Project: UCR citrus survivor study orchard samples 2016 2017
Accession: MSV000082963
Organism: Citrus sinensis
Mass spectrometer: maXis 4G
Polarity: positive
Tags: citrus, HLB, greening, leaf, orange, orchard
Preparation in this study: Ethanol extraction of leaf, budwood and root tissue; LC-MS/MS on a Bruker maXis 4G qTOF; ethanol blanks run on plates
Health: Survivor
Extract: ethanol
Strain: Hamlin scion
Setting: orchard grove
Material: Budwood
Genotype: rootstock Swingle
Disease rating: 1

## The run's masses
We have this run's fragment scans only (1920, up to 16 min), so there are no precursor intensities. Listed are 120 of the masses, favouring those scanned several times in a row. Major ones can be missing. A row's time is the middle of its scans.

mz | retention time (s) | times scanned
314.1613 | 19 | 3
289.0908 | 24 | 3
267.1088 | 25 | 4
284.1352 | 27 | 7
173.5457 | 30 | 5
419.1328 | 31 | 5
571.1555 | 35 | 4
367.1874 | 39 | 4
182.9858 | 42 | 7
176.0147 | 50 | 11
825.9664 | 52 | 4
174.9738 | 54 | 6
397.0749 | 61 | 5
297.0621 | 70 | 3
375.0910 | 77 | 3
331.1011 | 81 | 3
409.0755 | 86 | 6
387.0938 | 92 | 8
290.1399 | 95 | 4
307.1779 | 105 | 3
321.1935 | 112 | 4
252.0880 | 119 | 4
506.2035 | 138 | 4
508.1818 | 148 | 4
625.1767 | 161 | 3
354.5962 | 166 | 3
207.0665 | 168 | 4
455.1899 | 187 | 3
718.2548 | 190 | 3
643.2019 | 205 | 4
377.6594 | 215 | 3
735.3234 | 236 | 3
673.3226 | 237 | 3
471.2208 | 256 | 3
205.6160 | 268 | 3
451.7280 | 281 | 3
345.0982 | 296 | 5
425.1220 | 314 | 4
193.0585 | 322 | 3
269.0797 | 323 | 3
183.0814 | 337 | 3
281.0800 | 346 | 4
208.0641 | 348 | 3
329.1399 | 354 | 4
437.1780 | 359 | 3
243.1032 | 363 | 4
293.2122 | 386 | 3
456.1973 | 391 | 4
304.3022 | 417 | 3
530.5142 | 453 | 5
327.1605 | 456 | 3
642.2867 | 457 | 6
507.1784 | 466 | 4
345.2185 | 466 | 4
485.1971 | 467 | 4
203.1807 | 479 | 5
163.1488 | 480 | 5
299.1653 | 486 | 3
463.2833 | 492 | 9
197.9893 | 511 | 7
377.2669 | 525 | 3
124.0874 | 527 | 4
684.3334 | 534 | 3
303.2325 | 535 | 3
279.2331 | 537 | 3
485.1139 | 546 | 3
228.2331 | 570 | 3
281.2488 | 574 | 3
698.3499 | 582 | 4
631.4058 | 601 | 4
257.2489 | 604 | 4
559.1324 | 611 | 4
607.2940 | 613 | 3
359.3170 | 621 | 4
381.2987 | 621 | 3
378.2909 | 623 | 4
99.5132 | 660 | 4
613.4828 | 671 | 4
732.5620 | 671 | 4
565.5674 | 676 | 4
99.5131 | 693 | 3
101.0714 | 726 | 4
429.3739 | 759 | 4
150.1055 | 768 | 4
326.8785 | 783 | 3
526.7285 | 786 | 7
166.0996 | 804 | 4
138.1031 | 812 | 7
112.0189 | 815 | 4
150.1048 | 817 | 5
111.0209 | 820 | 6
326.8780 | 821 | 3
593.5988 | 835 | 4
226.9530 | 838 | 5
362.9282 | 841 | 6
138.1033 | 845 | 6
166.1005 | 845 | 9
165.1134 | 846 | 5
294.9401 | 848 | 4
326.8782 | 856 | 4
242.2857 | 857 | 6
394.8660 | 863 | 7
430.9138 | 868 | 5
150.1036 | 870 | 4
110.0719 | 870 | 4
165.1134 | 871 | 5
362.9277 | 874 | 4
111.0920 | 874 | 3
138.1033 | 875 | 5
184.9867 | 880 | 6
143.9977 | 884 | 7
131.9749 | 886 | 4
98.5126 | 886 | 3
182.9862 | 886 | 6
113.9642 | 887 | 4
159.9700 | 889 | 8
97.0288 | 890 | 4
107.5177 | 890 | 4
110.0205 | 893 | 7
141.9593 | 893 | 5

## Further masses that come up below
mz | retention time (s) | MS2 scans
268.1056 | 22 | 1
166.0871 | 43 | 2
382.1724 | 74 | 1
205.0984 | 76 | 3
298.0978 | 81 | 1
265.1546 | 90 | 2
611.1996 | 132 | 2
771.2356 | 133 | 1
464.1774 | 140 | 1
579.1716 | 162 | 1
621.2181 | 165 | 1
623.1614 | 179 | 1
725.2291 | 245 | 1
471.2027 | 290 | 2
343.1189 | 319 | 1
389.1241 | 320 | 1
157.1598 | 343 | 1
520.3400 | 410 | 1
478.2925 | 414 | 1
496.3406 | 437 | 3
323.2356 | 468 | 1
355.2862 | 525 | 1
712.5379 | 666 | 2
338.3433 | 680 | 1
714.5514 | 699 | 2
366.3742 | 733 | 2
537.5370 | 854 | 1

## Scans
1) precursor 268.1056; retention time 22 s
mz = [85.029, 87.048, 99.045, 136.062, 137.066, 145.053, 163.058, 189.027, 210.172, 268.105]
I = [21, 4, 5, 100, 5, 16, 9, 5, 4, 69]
[M+H]+ of C10H13N5O4; a weak lead is Adenosine, Nc1ncnc2c1ncn2C1OC(CO)C(O)C1O or something close to it.
Candidates for C10H13N5O4 [M+H]+, with the chance of each: Adenosine, Nc1ncnc2c1ncn2C1OC(CO)C(O)C1O, p=0.50 | none of these, p=0.50
Annotated peaks: 85.029 C4H5O2+ | 99.045 C5H7O2+ | 136.062 C5H6N5+ | 268.105 precursor

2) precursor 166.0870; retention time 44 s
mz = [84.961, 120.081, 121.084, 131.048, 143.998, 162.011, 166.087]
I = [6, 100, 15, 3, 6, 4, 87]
Neutral formula C9H11NO2 ([M+H]+); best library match Phenylalanine, SMILES NC(Cc1ccccc1)C(=O)O. Compound class: Organic acids and derivatives / Carboxylic acids and derivatives.
Annotated peaks: 120.081 C8H10N+ (loss of CH2O2) | 131.048 C9H7O+ (loss of H2O + NH3) | 166.087 precursor

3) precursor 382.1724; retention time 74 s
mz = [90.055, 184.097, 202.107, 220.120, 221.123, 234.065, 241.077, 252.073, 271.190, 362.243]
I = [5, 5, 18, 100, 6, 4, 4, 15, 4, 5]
[M+H]+ of C15H27NO10; a weak lead is CC(C)(COC1OC(CO)C(O)C(O)C1O)C(O)C(=O)NCCC(=O)O or something close to it. Class: Fatty Acyls.
Candidates for C15H27NO10 [M+H]+, with the chance of each: CC(C)(COC1OC(CO)C(O)C(O)C1O)C(O)C(=O)NCCC(=O)O, p=0.22 | none of these, p=0.78
Annotated peaks: 90.055 C3H8NO2+ | 184.097 C9H14NO3+ | 202.107 C9H16NO4+ | 220.120 C9H18NO5+ | 252.073 C8H14NO8+

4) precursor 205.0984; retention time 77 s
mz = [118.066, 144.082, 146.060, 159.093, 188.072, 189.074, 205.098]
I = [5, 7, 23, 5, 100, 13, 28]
C11H12N2O2, seen as [M+H]+. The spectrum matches Tryptophan, NC(Cc1c[nH]c2ccccc12)C(=O)O (MSI level 2). The spectrum does not separate it from O=C(O)CNCc1c[nH]c2ccccc12. Class: Indoles and derivatives.
Annotated peaks: 118.066 C8H8N+ (loss of C3H5NO2) | 144.082 C10H10N+ (loss of CH3NO2) | 146.060 C9H8NO+ (loss of C2H5NO) | 159.093 C10H11N2+ (loss of CH2O2) | 188.072 C11H10NO2+ (loss of NH3) | 205.098 precursor

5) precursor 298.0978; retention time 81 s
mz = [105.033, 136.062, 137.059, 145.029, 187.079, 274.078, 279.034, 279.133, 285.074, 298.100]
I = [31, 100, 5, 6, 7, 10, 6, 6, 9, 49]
Tentatively 5'-methylthioadenosine, CSCC1OC(n2cnc3c(N)ncnc32)C(O)C1O (C11H15N5O3S, [M+H]+). Class: 5'-deoxyribonucleosides.
Candidates for C11H15N5O3S [M+H]+, with the chance of each: 5'-methylthioadenosine, CSCC1OC(n2cnc3c(N)ncnc32)C(O)C1O, p=0.57 | CSC1C(O)C(CO)OC1n1cnc2c(N)ncnc21, p=0.07 | none of these, p=0.36
Annotated peaks: 136.062 C5H6N5+ | 298.100 precursor

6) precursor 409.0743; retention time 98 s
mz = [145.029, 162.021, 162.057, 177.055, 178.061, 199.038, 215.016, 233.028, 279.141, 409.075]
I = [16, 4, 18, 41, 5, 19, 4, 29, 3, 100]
Likely O-Feruloylgalactaric acid, COc1cc(C=CC(=O)OC(C(=O)O)C(O)C(O)C(O)C(=O)O)ccc1O (C16H18O11, [M+Na]+). Class: Organooxygen compounds.
Candidates for C16H18O11 [M+Na]+, with the chance of each: O-Feruloylgalactaric acid, COc1cc(C=CC(=O)OC(C(=O)O)C(O)C(O)C(O)C(=O)O)ccc1O, p=0.82 | none of these, p=0.18
Annotated peaks: 145.029 C9H5O2+ | 177.055 C10H9O3+ feruloyl acylium | 199.038 C10H8NaO3+ | 215.016 C6H8NaO7+ | 409.075 precursor

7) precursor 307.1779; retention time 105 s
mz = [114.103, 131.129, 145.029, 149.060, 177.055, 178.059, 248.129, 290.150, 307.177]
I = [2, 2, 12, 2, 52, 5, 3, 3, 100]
Feruloyl agmatine, C15H22N4O3, [M+H]+, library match (level 2). SMILES COc1cc(C=CC(=O)NCCCCN=C(N)N)ccc1O. Compound class: Phenylpropanoids and polyketides / Cinnamic acids and derivatives.
Annotated peaks: 114.103 C5H12N3+ (*CCCCN=C(N)N) | 131.129 C5H15N4+ (*NCCCCN=C(N)N) | 145.029 C9H5O2+ | 149.060 C9H9O2+ (*C=Cc1ccc(O)c(OC)c1) | 177.055 C10H9O3+ feruloyl acylium | 248.129 C14H18NO3+ (*CCCCNC(=O)C=Cc1ccc(O)c(OC)c1) | 290.150 C15H20N3O3+ (loss of NH3) | 307.177 precursor

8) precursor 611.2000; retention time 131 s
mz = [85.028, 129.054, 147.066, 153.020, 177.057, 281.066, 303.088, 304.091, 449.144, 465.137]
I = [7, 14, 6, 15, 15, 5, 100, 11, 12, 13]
[M+H]+ of C28H34O15: Neohesperidin, COc1ccc(C2CC(=O)c3c(O)cc(OC4OC(CO)C(O)C(O)C4OC4OC(C)C(O)C(O)C4O)cc3O2)cc1O, or an isomer much like it. Class: Flavonoids.
Annotated peaks: 85.028 C4H5O2+ | 129.054 C6H9O3+ | 147.066 C6H11O4+ | 153.020 C7H5O4+ | 177.057 C10H9O3+ | 281.066 C13H13O7+ | 303.088 C16H15O6+ | 449.144 C22H25O10+ | 465.137 C22H25O11+

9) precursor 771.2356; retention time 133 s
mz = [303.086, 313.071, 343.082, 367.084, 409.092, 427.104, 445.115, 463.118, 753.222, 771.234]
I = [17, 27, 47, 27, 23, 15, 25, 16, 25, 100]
[M+H]+ of C34H42O20; a weak lead is 7-O-[alpha-rhamnosyl-(1->2)-glucosyl]isoscoparin, COc1cc(-c2cc(=O)c3c(O)c(C4OC(CO)C(O)C(O)C4O)c(OC4OC(CO)C(O)C(O)C4OC4OC(C)C(O)C(O)C4O)cc3o2)ccc1O or something close to it. Class: Flavonoids.
Annotated peaks: 303.086 C16H15O6+ | 313.071 C17H13O6+ | 343.082 C18H15O7+ | 367.084 C20H15O7+ | 409.092 C22H17O8+ | 427.104 C22H19O9+ | 445.115 C22H21O10+ | 753.222 C34H41O19+ (loss of H2O) | 771.234 precursor

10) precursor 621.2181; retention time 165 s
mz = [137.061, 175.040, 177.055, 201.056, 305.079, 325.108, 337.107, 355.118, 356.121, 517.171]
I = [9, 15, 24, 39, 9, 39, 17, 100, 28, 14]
[M+H]+ of C30H36O14; a weak lead is COc1cc(C2Oc3c(OC)cc(C=CC(=O)OCC4OC(OC(C)(C)C(=O)O)C(O)C(O)C4O)cc3C2CO)ccc1O or something close to it. Class: 2-arylbenzofuran flavonoids.
Annotated peaks: 137.061 C8H9O2+ | 175.040 C10H7O3+ | 177.055 C10H9O3+ | 201.056 C12H9O3+ | 305.079 C19H13O4+ | 325.108 C19H17O5+ | 337.107 C20H17O5+ | 355.118 C20H19O6+ | 517.171 C26H29O11+

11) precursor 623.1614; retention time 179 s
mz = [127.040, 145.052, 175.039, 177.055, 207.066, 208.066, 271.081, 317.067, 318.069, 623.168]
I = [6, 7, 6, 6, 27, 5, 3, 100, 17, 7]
[M+H]+ of C28H30O16; a weak lead is COc1cc(-c2oc3cc(O)cc(O)c3c(=O)c2OC2OC(COC(=O)CC(C)(O)CC(=O)O)C(O)C(O)C2O)ccc1O or something close to it.
Annotated peaks: 127.040 C6H7O3+ | 175.039 C10H7O3+ | 177.055 C10H9O3+ | 207.066 C11H11O4+ | 317.067 C16H13O7+ | 623.168 precursor

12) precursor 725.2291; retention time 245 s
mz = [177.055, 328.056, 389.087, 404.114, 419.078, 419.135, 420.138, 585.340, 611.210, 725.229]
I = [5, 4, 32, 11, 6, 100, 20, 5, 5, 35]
[M+H]+ of C33H40O18; a weak lead is Natsudaidain 3-(4-O-3-hydroxy-3-methylglutaroylglucoside), COc1ccc(-c2oc3c(OC)c(OC)c(OC)c(OC)c3c(=O)c2OC2OC(CO)C(OC(=O)CC(C)(O)CC(=O)O)C(O)C2O)cc1OC or something close to it. Class: Flavonoids.
Candidates for C33H40O18 [M+H]+, with the chance of each: Natsudaidain 3-(4-O-3-hydroxy-3-methylglutaroylglucoside), COc1ccc(-c2oc3c(OC)c(OC)c(OC)c(OC)c3c(=O)c2OC2OC(CO)C(OC(=O)CC(C)(O)CC(=O)O)C(O)C2O)cc1OC, p=0.43 | COc1ccc(-c2oc3c(OC)c(OC)c(OC)c(OC)c3c(=O)c2OC2OC(COC(=O)CC(C)(O)CC(=O)O)C(O)C(O)C2O)cc1OC, p=0.36 | none of these, p=0.21
Annotated peaks: 177.055 C10H9O3+ | 389.087 C19H17O9+ | 419.135 C21H23O9+ | 611.210 C32H35O12+

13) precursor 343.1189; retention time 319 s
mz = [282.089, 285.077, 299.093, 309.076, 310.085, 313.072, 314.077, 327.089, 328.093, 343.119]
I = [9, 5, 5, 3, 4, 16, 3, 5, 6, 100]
[M+H]+ of C19H18O6: Scutellarein tetramethyl ether, COc1ccc(-c2cc(=O)c3c(OC)c(OC)c(OC)cc3o2)cc1, or an isomer much like it. Class: Flavonoids.
Candidates for C19H18O6 [M+H]+, with the chance of each: Scutellarein tetramethyl ether, COc1ccc(-c2cc(=O)c3c(OC)c(OC)c(OC)cc3o2)cc1, p=0.40 | 2-(4-hydroxy-3-methylphenyl)-5,6,7-trimethoxychromen-4-one, COc1cc2oc(-c3ccc(O)c(C)c3)cc(=O)c2c(OC)c1OC, p=0.03 | none of these, p=0.57
Annotated peaks: 285.077 C16H13O5+ (loss of C3H6O) | 299.093 C17H15O5+ (loss of C2H4O) | 309.076 C18H13O5+ | 313.072 C17H13O6+ (loss of C2H6) | 327.089 C18H15O6+ (loss of CH4) | 343.119 precursor

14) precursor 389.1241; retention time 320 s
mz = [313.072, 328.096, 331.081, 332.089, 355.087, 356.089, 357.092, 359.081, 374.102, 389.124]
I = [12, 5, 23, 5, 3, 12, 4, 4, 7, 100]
[M+H]+ of C20H20O8: Artemetin, COc1ccc(-c2oc3cc(OC)c(OC)c(O)c3c(=O)c2OC)cc1OC, or an isomer much like it. Class: Flavonoids.
Candidates for C20H20O8 [M+H]+, with the chance of each: Artemetin, COc1ccc(-c2oc3cc(OC)c(OC)c(O)c3c(=O)c2OC)cc1OC, p=0.21 | none of these, p=0.79
Annotated peaks: 313.072 C17H13O6+ (loss of C3H8O2) | 331.081 C17H15O7+ (loss of C3H6O) | 359.081 C18H15O8+ (loss of C2H6) | 389.124 precursor

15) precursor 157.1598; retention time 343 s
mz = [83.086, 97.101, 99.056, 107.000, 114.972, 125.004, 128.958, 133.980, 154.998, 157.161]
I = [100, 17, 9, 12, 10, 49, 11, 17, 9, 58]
[M+H]+ of C10H20O; a weak lead is Menthol(-), CC1CCC(C(C)C)C(O)C1 or something close to it.
Candidates for C10H20O [M+H]+, with the chance of each: Menthol(-), CC1CCC(C(C)C)C(O)C1, p=0.43 | Carvomenthol, CC(C)C1CCC(C)C(O)C1, p=0.05 | none of these, p=0.52
Annotated peaks: 83.086 C6H11+ (loss of C4H10O) | 97.101 C7H13+ (loss of C3H8O) | 157.161 precursor

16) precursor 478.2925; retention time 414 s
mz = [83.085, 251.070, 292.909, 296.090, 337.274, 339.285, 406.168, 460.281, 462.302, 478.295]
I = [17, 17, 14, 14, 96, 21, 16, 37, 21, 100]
Level 3: LPE 18:2 | C23H44NO7P | [M+H]+.
Annotated peaks: 83.085 C6H11+ | 296.090 C10H19NO7P+ | 337.274 C21H37O3+ | 460.281 C23H43NO6P+ (loss of H2O) | 478.295 precursor

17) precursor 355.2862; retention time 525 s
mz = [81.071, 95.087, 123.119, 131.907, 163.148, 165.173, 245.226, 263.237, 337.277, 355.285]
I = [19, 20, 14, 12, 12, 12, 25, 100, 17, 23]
Likely the lipid MG 18:2 (C21H38O4, [M+H]+).
Annotated peaks: 81.071 C6H9+ | 95.087 C7H11+ | 123.119 C9H15+ | 163.148 C12H19+ | 245.226 C18H29+ | 263.237 C18H31O+ (loss of C3H8O3) | 337.277 C21H37O3+ (loss of H2O) | 355.285 precursor

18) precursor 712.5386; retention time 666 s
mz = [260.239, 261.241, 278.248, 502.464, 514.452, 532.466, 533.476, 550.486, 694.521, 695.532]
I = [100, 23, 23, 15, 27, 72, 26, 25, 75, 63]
Likely the lipid HexCer 34:3;O3 (C40H73NO9, [M+H]+).
Annotated peaks: 260.239 C18H30N+ | 278.248 C18H32NO+ | 502.464 C33H60NO2+ | 514.452 C30H60NO5+ | 550.486 C34H64NO4+ | 694.521 C40H72NO8+ (loss of H2O)

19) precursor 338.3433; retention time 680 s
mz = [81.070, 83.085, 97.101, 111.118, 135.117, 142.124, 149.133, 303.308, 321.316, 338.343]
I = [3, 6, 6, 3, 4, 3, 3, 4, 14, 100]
C22H43NO, seen as [M+H]+: FA 22:1 amide. (fatty acid amide).
Annotated peaks: 81.070 C6H9+ | 83.085 C6H11+ | 97.101 C7H13+ | 111.118 C8H15+ | 135.117 C10H15+ | 142.124 C8H16NO+ | 149.133 C11H17+ | 303.308 C22H39+ (loss of H2O + NH3) | 321.316 C22H41O+ (loss of NH3) | 338.343 precursor

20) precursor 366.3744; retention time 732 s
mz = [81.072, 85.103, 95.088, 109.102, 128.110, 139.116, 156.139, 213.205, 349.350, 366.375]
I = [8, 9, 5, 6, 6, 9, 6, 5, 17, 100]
A weak lead: FA 24:1 amide, C24H47NO, [M+H]+.

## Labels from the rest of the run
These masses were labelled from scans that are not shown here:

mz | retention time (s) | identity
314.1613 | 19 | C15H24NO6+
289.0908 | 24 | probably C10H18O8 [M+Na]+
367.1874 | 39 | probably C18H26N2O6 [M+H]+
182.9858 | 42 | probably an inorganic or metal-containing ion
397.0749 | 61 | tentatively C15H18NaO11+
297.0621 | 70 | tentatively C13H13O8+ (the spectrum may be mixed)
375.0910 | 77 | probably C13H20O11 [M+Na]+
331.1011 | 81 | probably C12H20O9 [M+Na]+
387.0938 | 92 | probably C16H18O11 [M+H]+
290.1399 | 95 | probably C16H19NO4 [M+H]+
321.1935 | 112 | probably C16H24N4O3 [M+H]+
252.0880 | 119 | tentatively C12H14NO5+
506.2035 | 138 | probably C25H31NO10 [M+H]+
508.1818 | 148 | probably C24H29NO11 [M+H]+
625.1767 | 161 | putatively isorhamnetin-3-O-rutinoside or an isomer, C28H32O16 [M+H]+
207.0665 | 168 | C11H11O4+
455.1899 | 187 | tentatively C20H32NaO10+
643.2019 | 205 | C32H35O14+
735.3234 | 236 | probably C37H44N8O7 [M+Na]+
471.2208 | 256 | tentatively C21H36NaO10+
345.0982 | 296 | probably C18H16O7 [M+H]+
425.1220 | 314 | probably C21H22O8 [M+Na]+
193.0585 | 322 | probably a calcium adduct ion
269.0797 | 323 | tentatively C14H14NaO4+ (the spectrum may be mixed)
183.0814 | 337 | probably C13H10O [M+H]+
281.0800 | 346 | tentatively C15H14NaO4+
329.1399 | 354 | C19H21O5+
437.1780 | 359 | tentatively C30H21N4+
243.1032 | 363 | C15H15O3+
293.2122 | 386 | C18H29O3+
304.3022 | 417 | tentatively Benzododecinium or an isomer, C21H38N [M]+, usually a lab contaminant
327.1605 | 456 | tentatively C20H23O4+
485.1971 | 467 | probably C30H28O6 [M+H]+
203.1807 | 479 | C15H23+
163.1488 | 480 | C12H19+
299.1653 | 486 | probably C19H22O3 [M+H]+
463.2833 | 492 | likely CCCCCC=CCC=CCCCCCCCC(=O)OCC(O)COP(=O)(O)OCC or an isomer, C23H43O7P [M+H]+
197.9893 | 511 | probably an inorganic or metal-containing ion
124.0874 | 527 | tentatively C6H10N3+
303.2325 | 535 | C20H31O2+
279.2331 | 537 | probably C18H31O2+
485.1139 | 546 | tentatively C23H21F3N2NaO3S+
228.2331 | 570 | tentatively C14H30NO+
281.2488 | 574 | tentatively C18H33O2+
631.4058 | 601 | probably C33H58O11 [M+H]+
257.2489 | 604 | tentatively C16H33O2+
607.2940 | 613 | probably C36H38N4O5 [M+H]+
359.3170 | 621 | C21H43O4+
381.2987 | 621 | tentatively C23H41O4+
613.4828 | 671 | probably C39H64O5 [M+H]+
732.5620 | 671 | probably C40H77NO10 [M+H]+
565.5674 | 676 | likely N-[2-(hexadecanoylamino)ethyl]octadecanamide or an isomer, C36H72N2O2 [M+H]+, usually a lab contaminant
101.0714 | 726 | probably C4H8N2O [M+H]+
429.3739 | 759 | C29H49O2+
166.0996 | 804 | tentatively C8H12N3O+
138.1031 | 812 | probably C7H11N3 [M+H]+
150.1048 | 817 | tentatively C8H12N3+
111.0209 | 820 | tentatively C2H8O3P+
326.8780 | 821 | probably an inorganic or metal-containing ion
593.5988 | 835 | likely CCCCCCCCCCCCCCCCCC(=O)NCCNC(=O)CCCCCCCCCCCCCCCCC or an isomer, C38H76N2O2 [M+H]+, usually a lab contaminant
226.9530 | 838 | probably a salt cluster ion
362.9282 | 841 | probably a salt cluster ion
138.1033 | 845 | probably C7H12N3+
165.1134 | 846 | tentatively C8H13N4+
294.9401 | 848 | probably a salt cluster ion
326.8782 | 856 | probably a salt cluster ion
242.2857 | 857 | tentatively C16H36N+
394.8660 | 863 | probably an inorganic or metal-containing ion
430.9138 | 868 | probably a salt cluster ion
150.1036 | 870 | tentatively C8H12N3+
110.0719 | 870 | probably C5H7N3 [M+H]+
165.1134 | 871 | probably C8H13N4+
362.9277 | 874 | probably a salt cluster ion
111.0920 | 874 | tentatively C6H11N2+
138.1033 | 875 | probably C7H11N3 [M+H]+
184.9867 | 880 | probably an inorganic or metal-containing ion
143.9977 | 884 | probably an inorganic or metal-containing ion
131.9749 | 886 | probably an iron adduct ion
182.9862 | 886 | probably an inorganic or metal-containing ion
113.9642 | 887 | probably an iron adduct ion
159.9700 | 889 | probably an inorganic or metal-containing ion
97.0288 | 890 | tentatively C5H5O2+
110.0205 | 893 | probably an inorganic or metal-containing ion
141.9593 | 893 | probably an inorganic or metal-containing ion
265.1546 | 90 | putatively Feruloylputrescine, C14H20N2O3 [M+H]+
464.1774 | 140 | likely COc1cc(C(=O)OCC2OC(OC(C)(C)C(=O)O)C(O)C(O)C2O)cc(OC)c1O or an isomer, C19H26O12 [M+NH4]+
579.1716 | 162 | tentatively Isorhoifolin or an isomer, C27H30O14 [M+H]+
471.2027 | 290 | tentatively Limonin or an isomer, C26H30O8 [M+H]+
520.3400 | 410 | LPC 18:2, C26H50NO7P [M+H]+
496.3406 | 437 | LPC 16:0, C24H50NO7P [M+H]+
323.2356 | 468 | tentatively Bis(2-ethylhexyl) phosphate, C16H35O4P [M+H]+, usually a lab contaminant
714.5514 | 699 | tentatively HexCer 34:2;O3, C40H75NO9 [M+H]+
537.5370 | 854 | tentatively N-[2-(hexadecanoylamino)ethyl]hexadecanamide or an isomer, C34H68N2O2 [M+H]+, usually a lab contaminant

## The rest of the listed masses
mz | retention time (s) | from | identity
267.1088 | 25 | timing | probably [M+H]+ of the molecule that gives 289.0908 (C10H18O8)
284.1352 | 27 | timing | probably [M+NH4]+ of the molecule that gives 289.0908 (C10H18O8)
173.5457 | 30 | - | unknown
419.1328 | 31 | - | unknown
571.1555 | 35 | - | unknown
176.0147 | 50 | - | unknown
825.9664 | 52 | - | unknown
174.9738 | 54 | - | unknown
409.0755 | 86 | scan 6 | likely O-Feruloylgalactaric acid, C16H18O11 [M+Na]+
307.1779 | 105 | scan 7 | putatively Feruloyl agmatine, C15H22N4O3 [M+H]+
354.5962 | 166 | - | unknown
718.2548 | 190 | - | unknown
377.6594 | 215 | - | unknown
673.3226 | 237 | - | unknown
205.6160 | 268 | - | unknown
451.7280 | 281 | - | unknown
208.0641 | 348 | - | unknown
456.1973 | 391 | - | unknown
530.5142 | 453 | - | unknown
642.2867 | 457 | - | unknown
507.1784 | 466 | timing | probably [M+Na]+ of the molecule that gives 485.1971 (C30H28O6)
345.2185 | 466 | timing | probably [M+Na]+ of the molecule that gives 323.2356 (tentatively Bis(2-ethylhexyl) phosphate), usually a lab contaminant
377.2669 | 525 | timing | probably [M+Na]+ of the molecule that gives 355.2862 (likely MG 18:2)
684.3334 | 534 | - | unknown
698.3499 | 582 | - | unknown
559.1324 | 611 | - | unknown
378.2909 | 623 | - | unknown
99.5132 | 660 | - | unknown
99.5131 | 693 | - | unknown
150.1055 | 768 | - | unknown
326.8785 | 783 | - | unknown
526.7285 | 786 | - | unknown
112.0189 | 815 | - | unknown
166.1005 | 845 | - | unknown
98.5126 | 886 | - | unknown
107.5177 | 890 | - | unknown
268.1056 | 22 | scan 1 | tentatively Adenosine or an isomer, C10H13N5O4 [M+H]+
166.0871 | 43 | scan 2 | putatively Phenylalanine, C9H11NO2 [M+H]+
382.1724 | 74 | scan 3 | tentatively CC(C)(COC1OC(CO)C(O)C(O)C1O)C(O)C(=O)NCCC(=O)O or an isomer, C15H27NO10 [M+H]+
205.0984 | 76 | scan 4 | putatively Tryptophan or an isomer, C11H12N2O2 [M+H]+
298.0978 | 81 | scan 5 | tentatively 5'-methylthioadenosine, C11H15N5O3S [M+H]+
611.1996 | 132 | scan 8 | Neohesperidin or an isomer, C28H34O15 [M+H]+
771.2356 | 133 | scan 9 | tentatively 7-O-[alpha-rhamnosyl-(1->2)-glucosyl]isoscoparin or an isomer, C34H42O20 [M+H]+
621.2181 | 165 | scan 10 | tentatively COc1cc(C2Oc3c(OC)cc(C=CC(=O)OCC4OC(OC(C)(C)C(=O)O)C(O)C(O)C4O)cc3C2CO)ccc1O or an isomer, C30H36O14 [M+H]+
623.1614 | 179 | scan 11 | tentatively COc1cc(-c2oc3cc(O)cc(O)c3c(=O)c2OC2OC(COC(=O)CC(C)(O)CC(=O)O)C(O)C(O)C2O)ccc1O or an isomer, C28H30O16 [M+H]+
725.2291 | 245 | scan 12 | tentatively Natsudaidain 3-(4-O-3-hydroxy-3-methylglutaroylglucoside) or an isomer, C33H40O18 [M+H]+
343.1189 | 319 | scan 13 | Scutellarein tetramethyl ether or an isomer, C19H18O6 [M+H]+
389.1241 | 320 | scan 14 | Artemetin or an isomer, C20H20O8 [M+H]+
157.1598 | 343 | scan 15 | tentatively Menthol(-) or an isomer, C10H20O [M+H]+
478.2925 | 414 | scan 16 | LPE 18:2, C23H44NO7P [M+H]+
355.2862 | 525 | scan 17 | likely MG 18:2, C21H38O4 [M+H]+
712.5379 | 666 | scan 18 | likely HexCer 34:3;O3, C40H73NO9 [M+H]+
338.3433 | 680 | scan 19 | putatively FA 22:1 amide, C22H43NO [M+H]+, usually a lab contaminant
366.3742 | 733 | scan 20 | tentatively FA 24:1 amide, C24H47NO [M+H]+, usually a lab contaminant

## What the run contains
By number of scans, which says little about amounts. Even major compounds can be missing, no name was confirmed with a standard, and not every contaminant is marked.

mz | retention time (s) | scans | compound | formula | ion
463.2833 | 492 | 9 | likely CCCCCC=CCC=CCCCCCCCC(=O)OCC(O)COP(=O)(O)OCC or an isomer | C23H43O7P | [M+H]+
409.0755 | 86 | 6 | likely O-Feruloylgalactaric acid | C16H18O11 | [M+Na]+
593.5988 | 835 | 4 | likely CCCCCCCCCCCCCCCCCC(=O)NCCNC(=O)CCCCCCCCCCCCCCCCC or an isomer, usually a lab contaminant | C38H76N2O2 | [M+H]+
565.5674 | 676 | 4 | likely N-[2-(hexadecanoylamino)ethyl]octadecanamide or an isomer, usually a lab contaminant | C36H72N2O2 | [M+H]+
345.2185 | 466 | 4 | tentatively Bis(2-ethylhexyl) phosphate, usually a lab contaminant | C16H35O4P | probably [M+Na]+
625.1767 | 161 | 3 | putatively isorhamnetin-3-O-rutinoside or an isomer | C28H32O16 | [M+H]+
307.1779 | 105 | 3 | putatively Feruloyl agmatine | C15H22N4O3 | [M+H]+
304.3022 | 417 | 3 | tentatively Benzododecinium or an isomer, usually a lab contaminant | C21H38N | [M]+
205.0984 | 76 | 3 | putatively Tryptophan or an isomer | C11H12N2O2 | [M+H]+
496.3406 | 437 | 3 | LPC 16:0 | C24H50NO7P | [M+H]+
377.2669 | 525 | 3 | likely MG 18:2 | C21H38O4 | probably [M+Na]+
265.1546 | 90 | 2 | putatively Feruloylputrescine | C14H20N2O3 | [M+H]+
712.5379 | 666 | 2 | likely HexCer 34:3;O3 | C40H73NO9 | [M+H]+
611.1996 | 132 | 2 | Neohesperidin or an isomer | C28H34O15 | [M+H]+
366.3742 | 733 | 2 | tentatively FA 24:1 amide, usually a lab contaminant | C24H47NO | [M+H]+
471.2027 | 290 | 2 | tentatively Limonin or an isomer | C26H30O8 | [M+H]+
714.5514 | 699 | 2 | tentatively HexCer 34:2;O3 | C40H75NO9 | [M+H]+
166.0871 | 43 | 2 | putatively Phenylalanine | C9H11NO2 | [M+H]+
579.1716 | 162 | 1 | tentatively Isorhoifolin or an isomer | C27H30O14 | [M+H]+
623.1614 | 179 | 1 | tentatively COc1cc(-c2oc3cc(O)cc(O)c3c(=O)c2OC2OC(COC(=O)CC(C)(O)CC(=O)O)C(O)C(O)C2O)ccc1O or an isomer | C28H30O16 | [M+H]+
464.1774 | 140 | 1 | likely COc1cc(C(=O)OCC2OC(OC(C)(C)C(=O)O)C(O)C(O)C2O)cc(OC)c1O or an isomer | C19H26O12 | [M+NH4]+
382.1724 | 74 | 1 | tentatively CC(C)(COC1OC(CO)C(O)C(O)C1O)C(O)C(=O)NCCC(=O)O or an isomer | C15H27NO10 | [M+H]+
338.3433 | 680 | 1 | putatively FA 22:1 amide, usually a lab contaminant | C22H43NO | [M+H]+
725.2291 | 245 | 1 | tentatively Natsudaidain 3-(4-O-3-hydroxy-3-methylglutaroylglucoside) or an isomer | C33H40O18 | [M+H]+
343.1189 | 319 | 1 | Scutellarein tetramethyl ether or an isomer | C19H18O6 | [M+H]+
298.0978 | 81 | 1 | tentatively 5'-methylthioadenosine | C11H15N5O3S | [M+H]+
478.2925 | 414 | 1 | LPE 18:2 | C23H44NO7P | [M+H]+
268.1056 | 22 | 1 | tentatively Adenosine or an isomer | C10H13N5O4 | [M+H]+
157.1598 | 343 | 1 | tentatively Menthol(-) or an isomer | C10H20O | [M+H]+
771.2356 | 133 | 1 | tentatively 7-O-[alpha-rhamnosyl-(1->2)-glucosyl]isoscoparin or an isomer | C34H42O20 | [M+H]+
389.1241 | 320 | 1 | Artemetin or an isomer | C20H20O8 | [M+H]+
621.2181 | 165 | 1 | tentatively COc1cc(C2Oc3c(OC)cc(C=CC(=O)OCC4OC(OC(C)(C)C(=O)O)C(O)C(O)C4O)cc3C2CO)ccc1O or an isomer | C30H36O14 | [M+H]+
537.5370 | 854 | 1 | tentatively N-[2-(hexadecanoylamino)ethyl]hexadecanamide or an isomer, usually a lab contaminant | C34H68N2O2 | [M+H]+
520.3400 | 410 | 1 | LPC 18:2 | C26H50NO7P | [M+H]+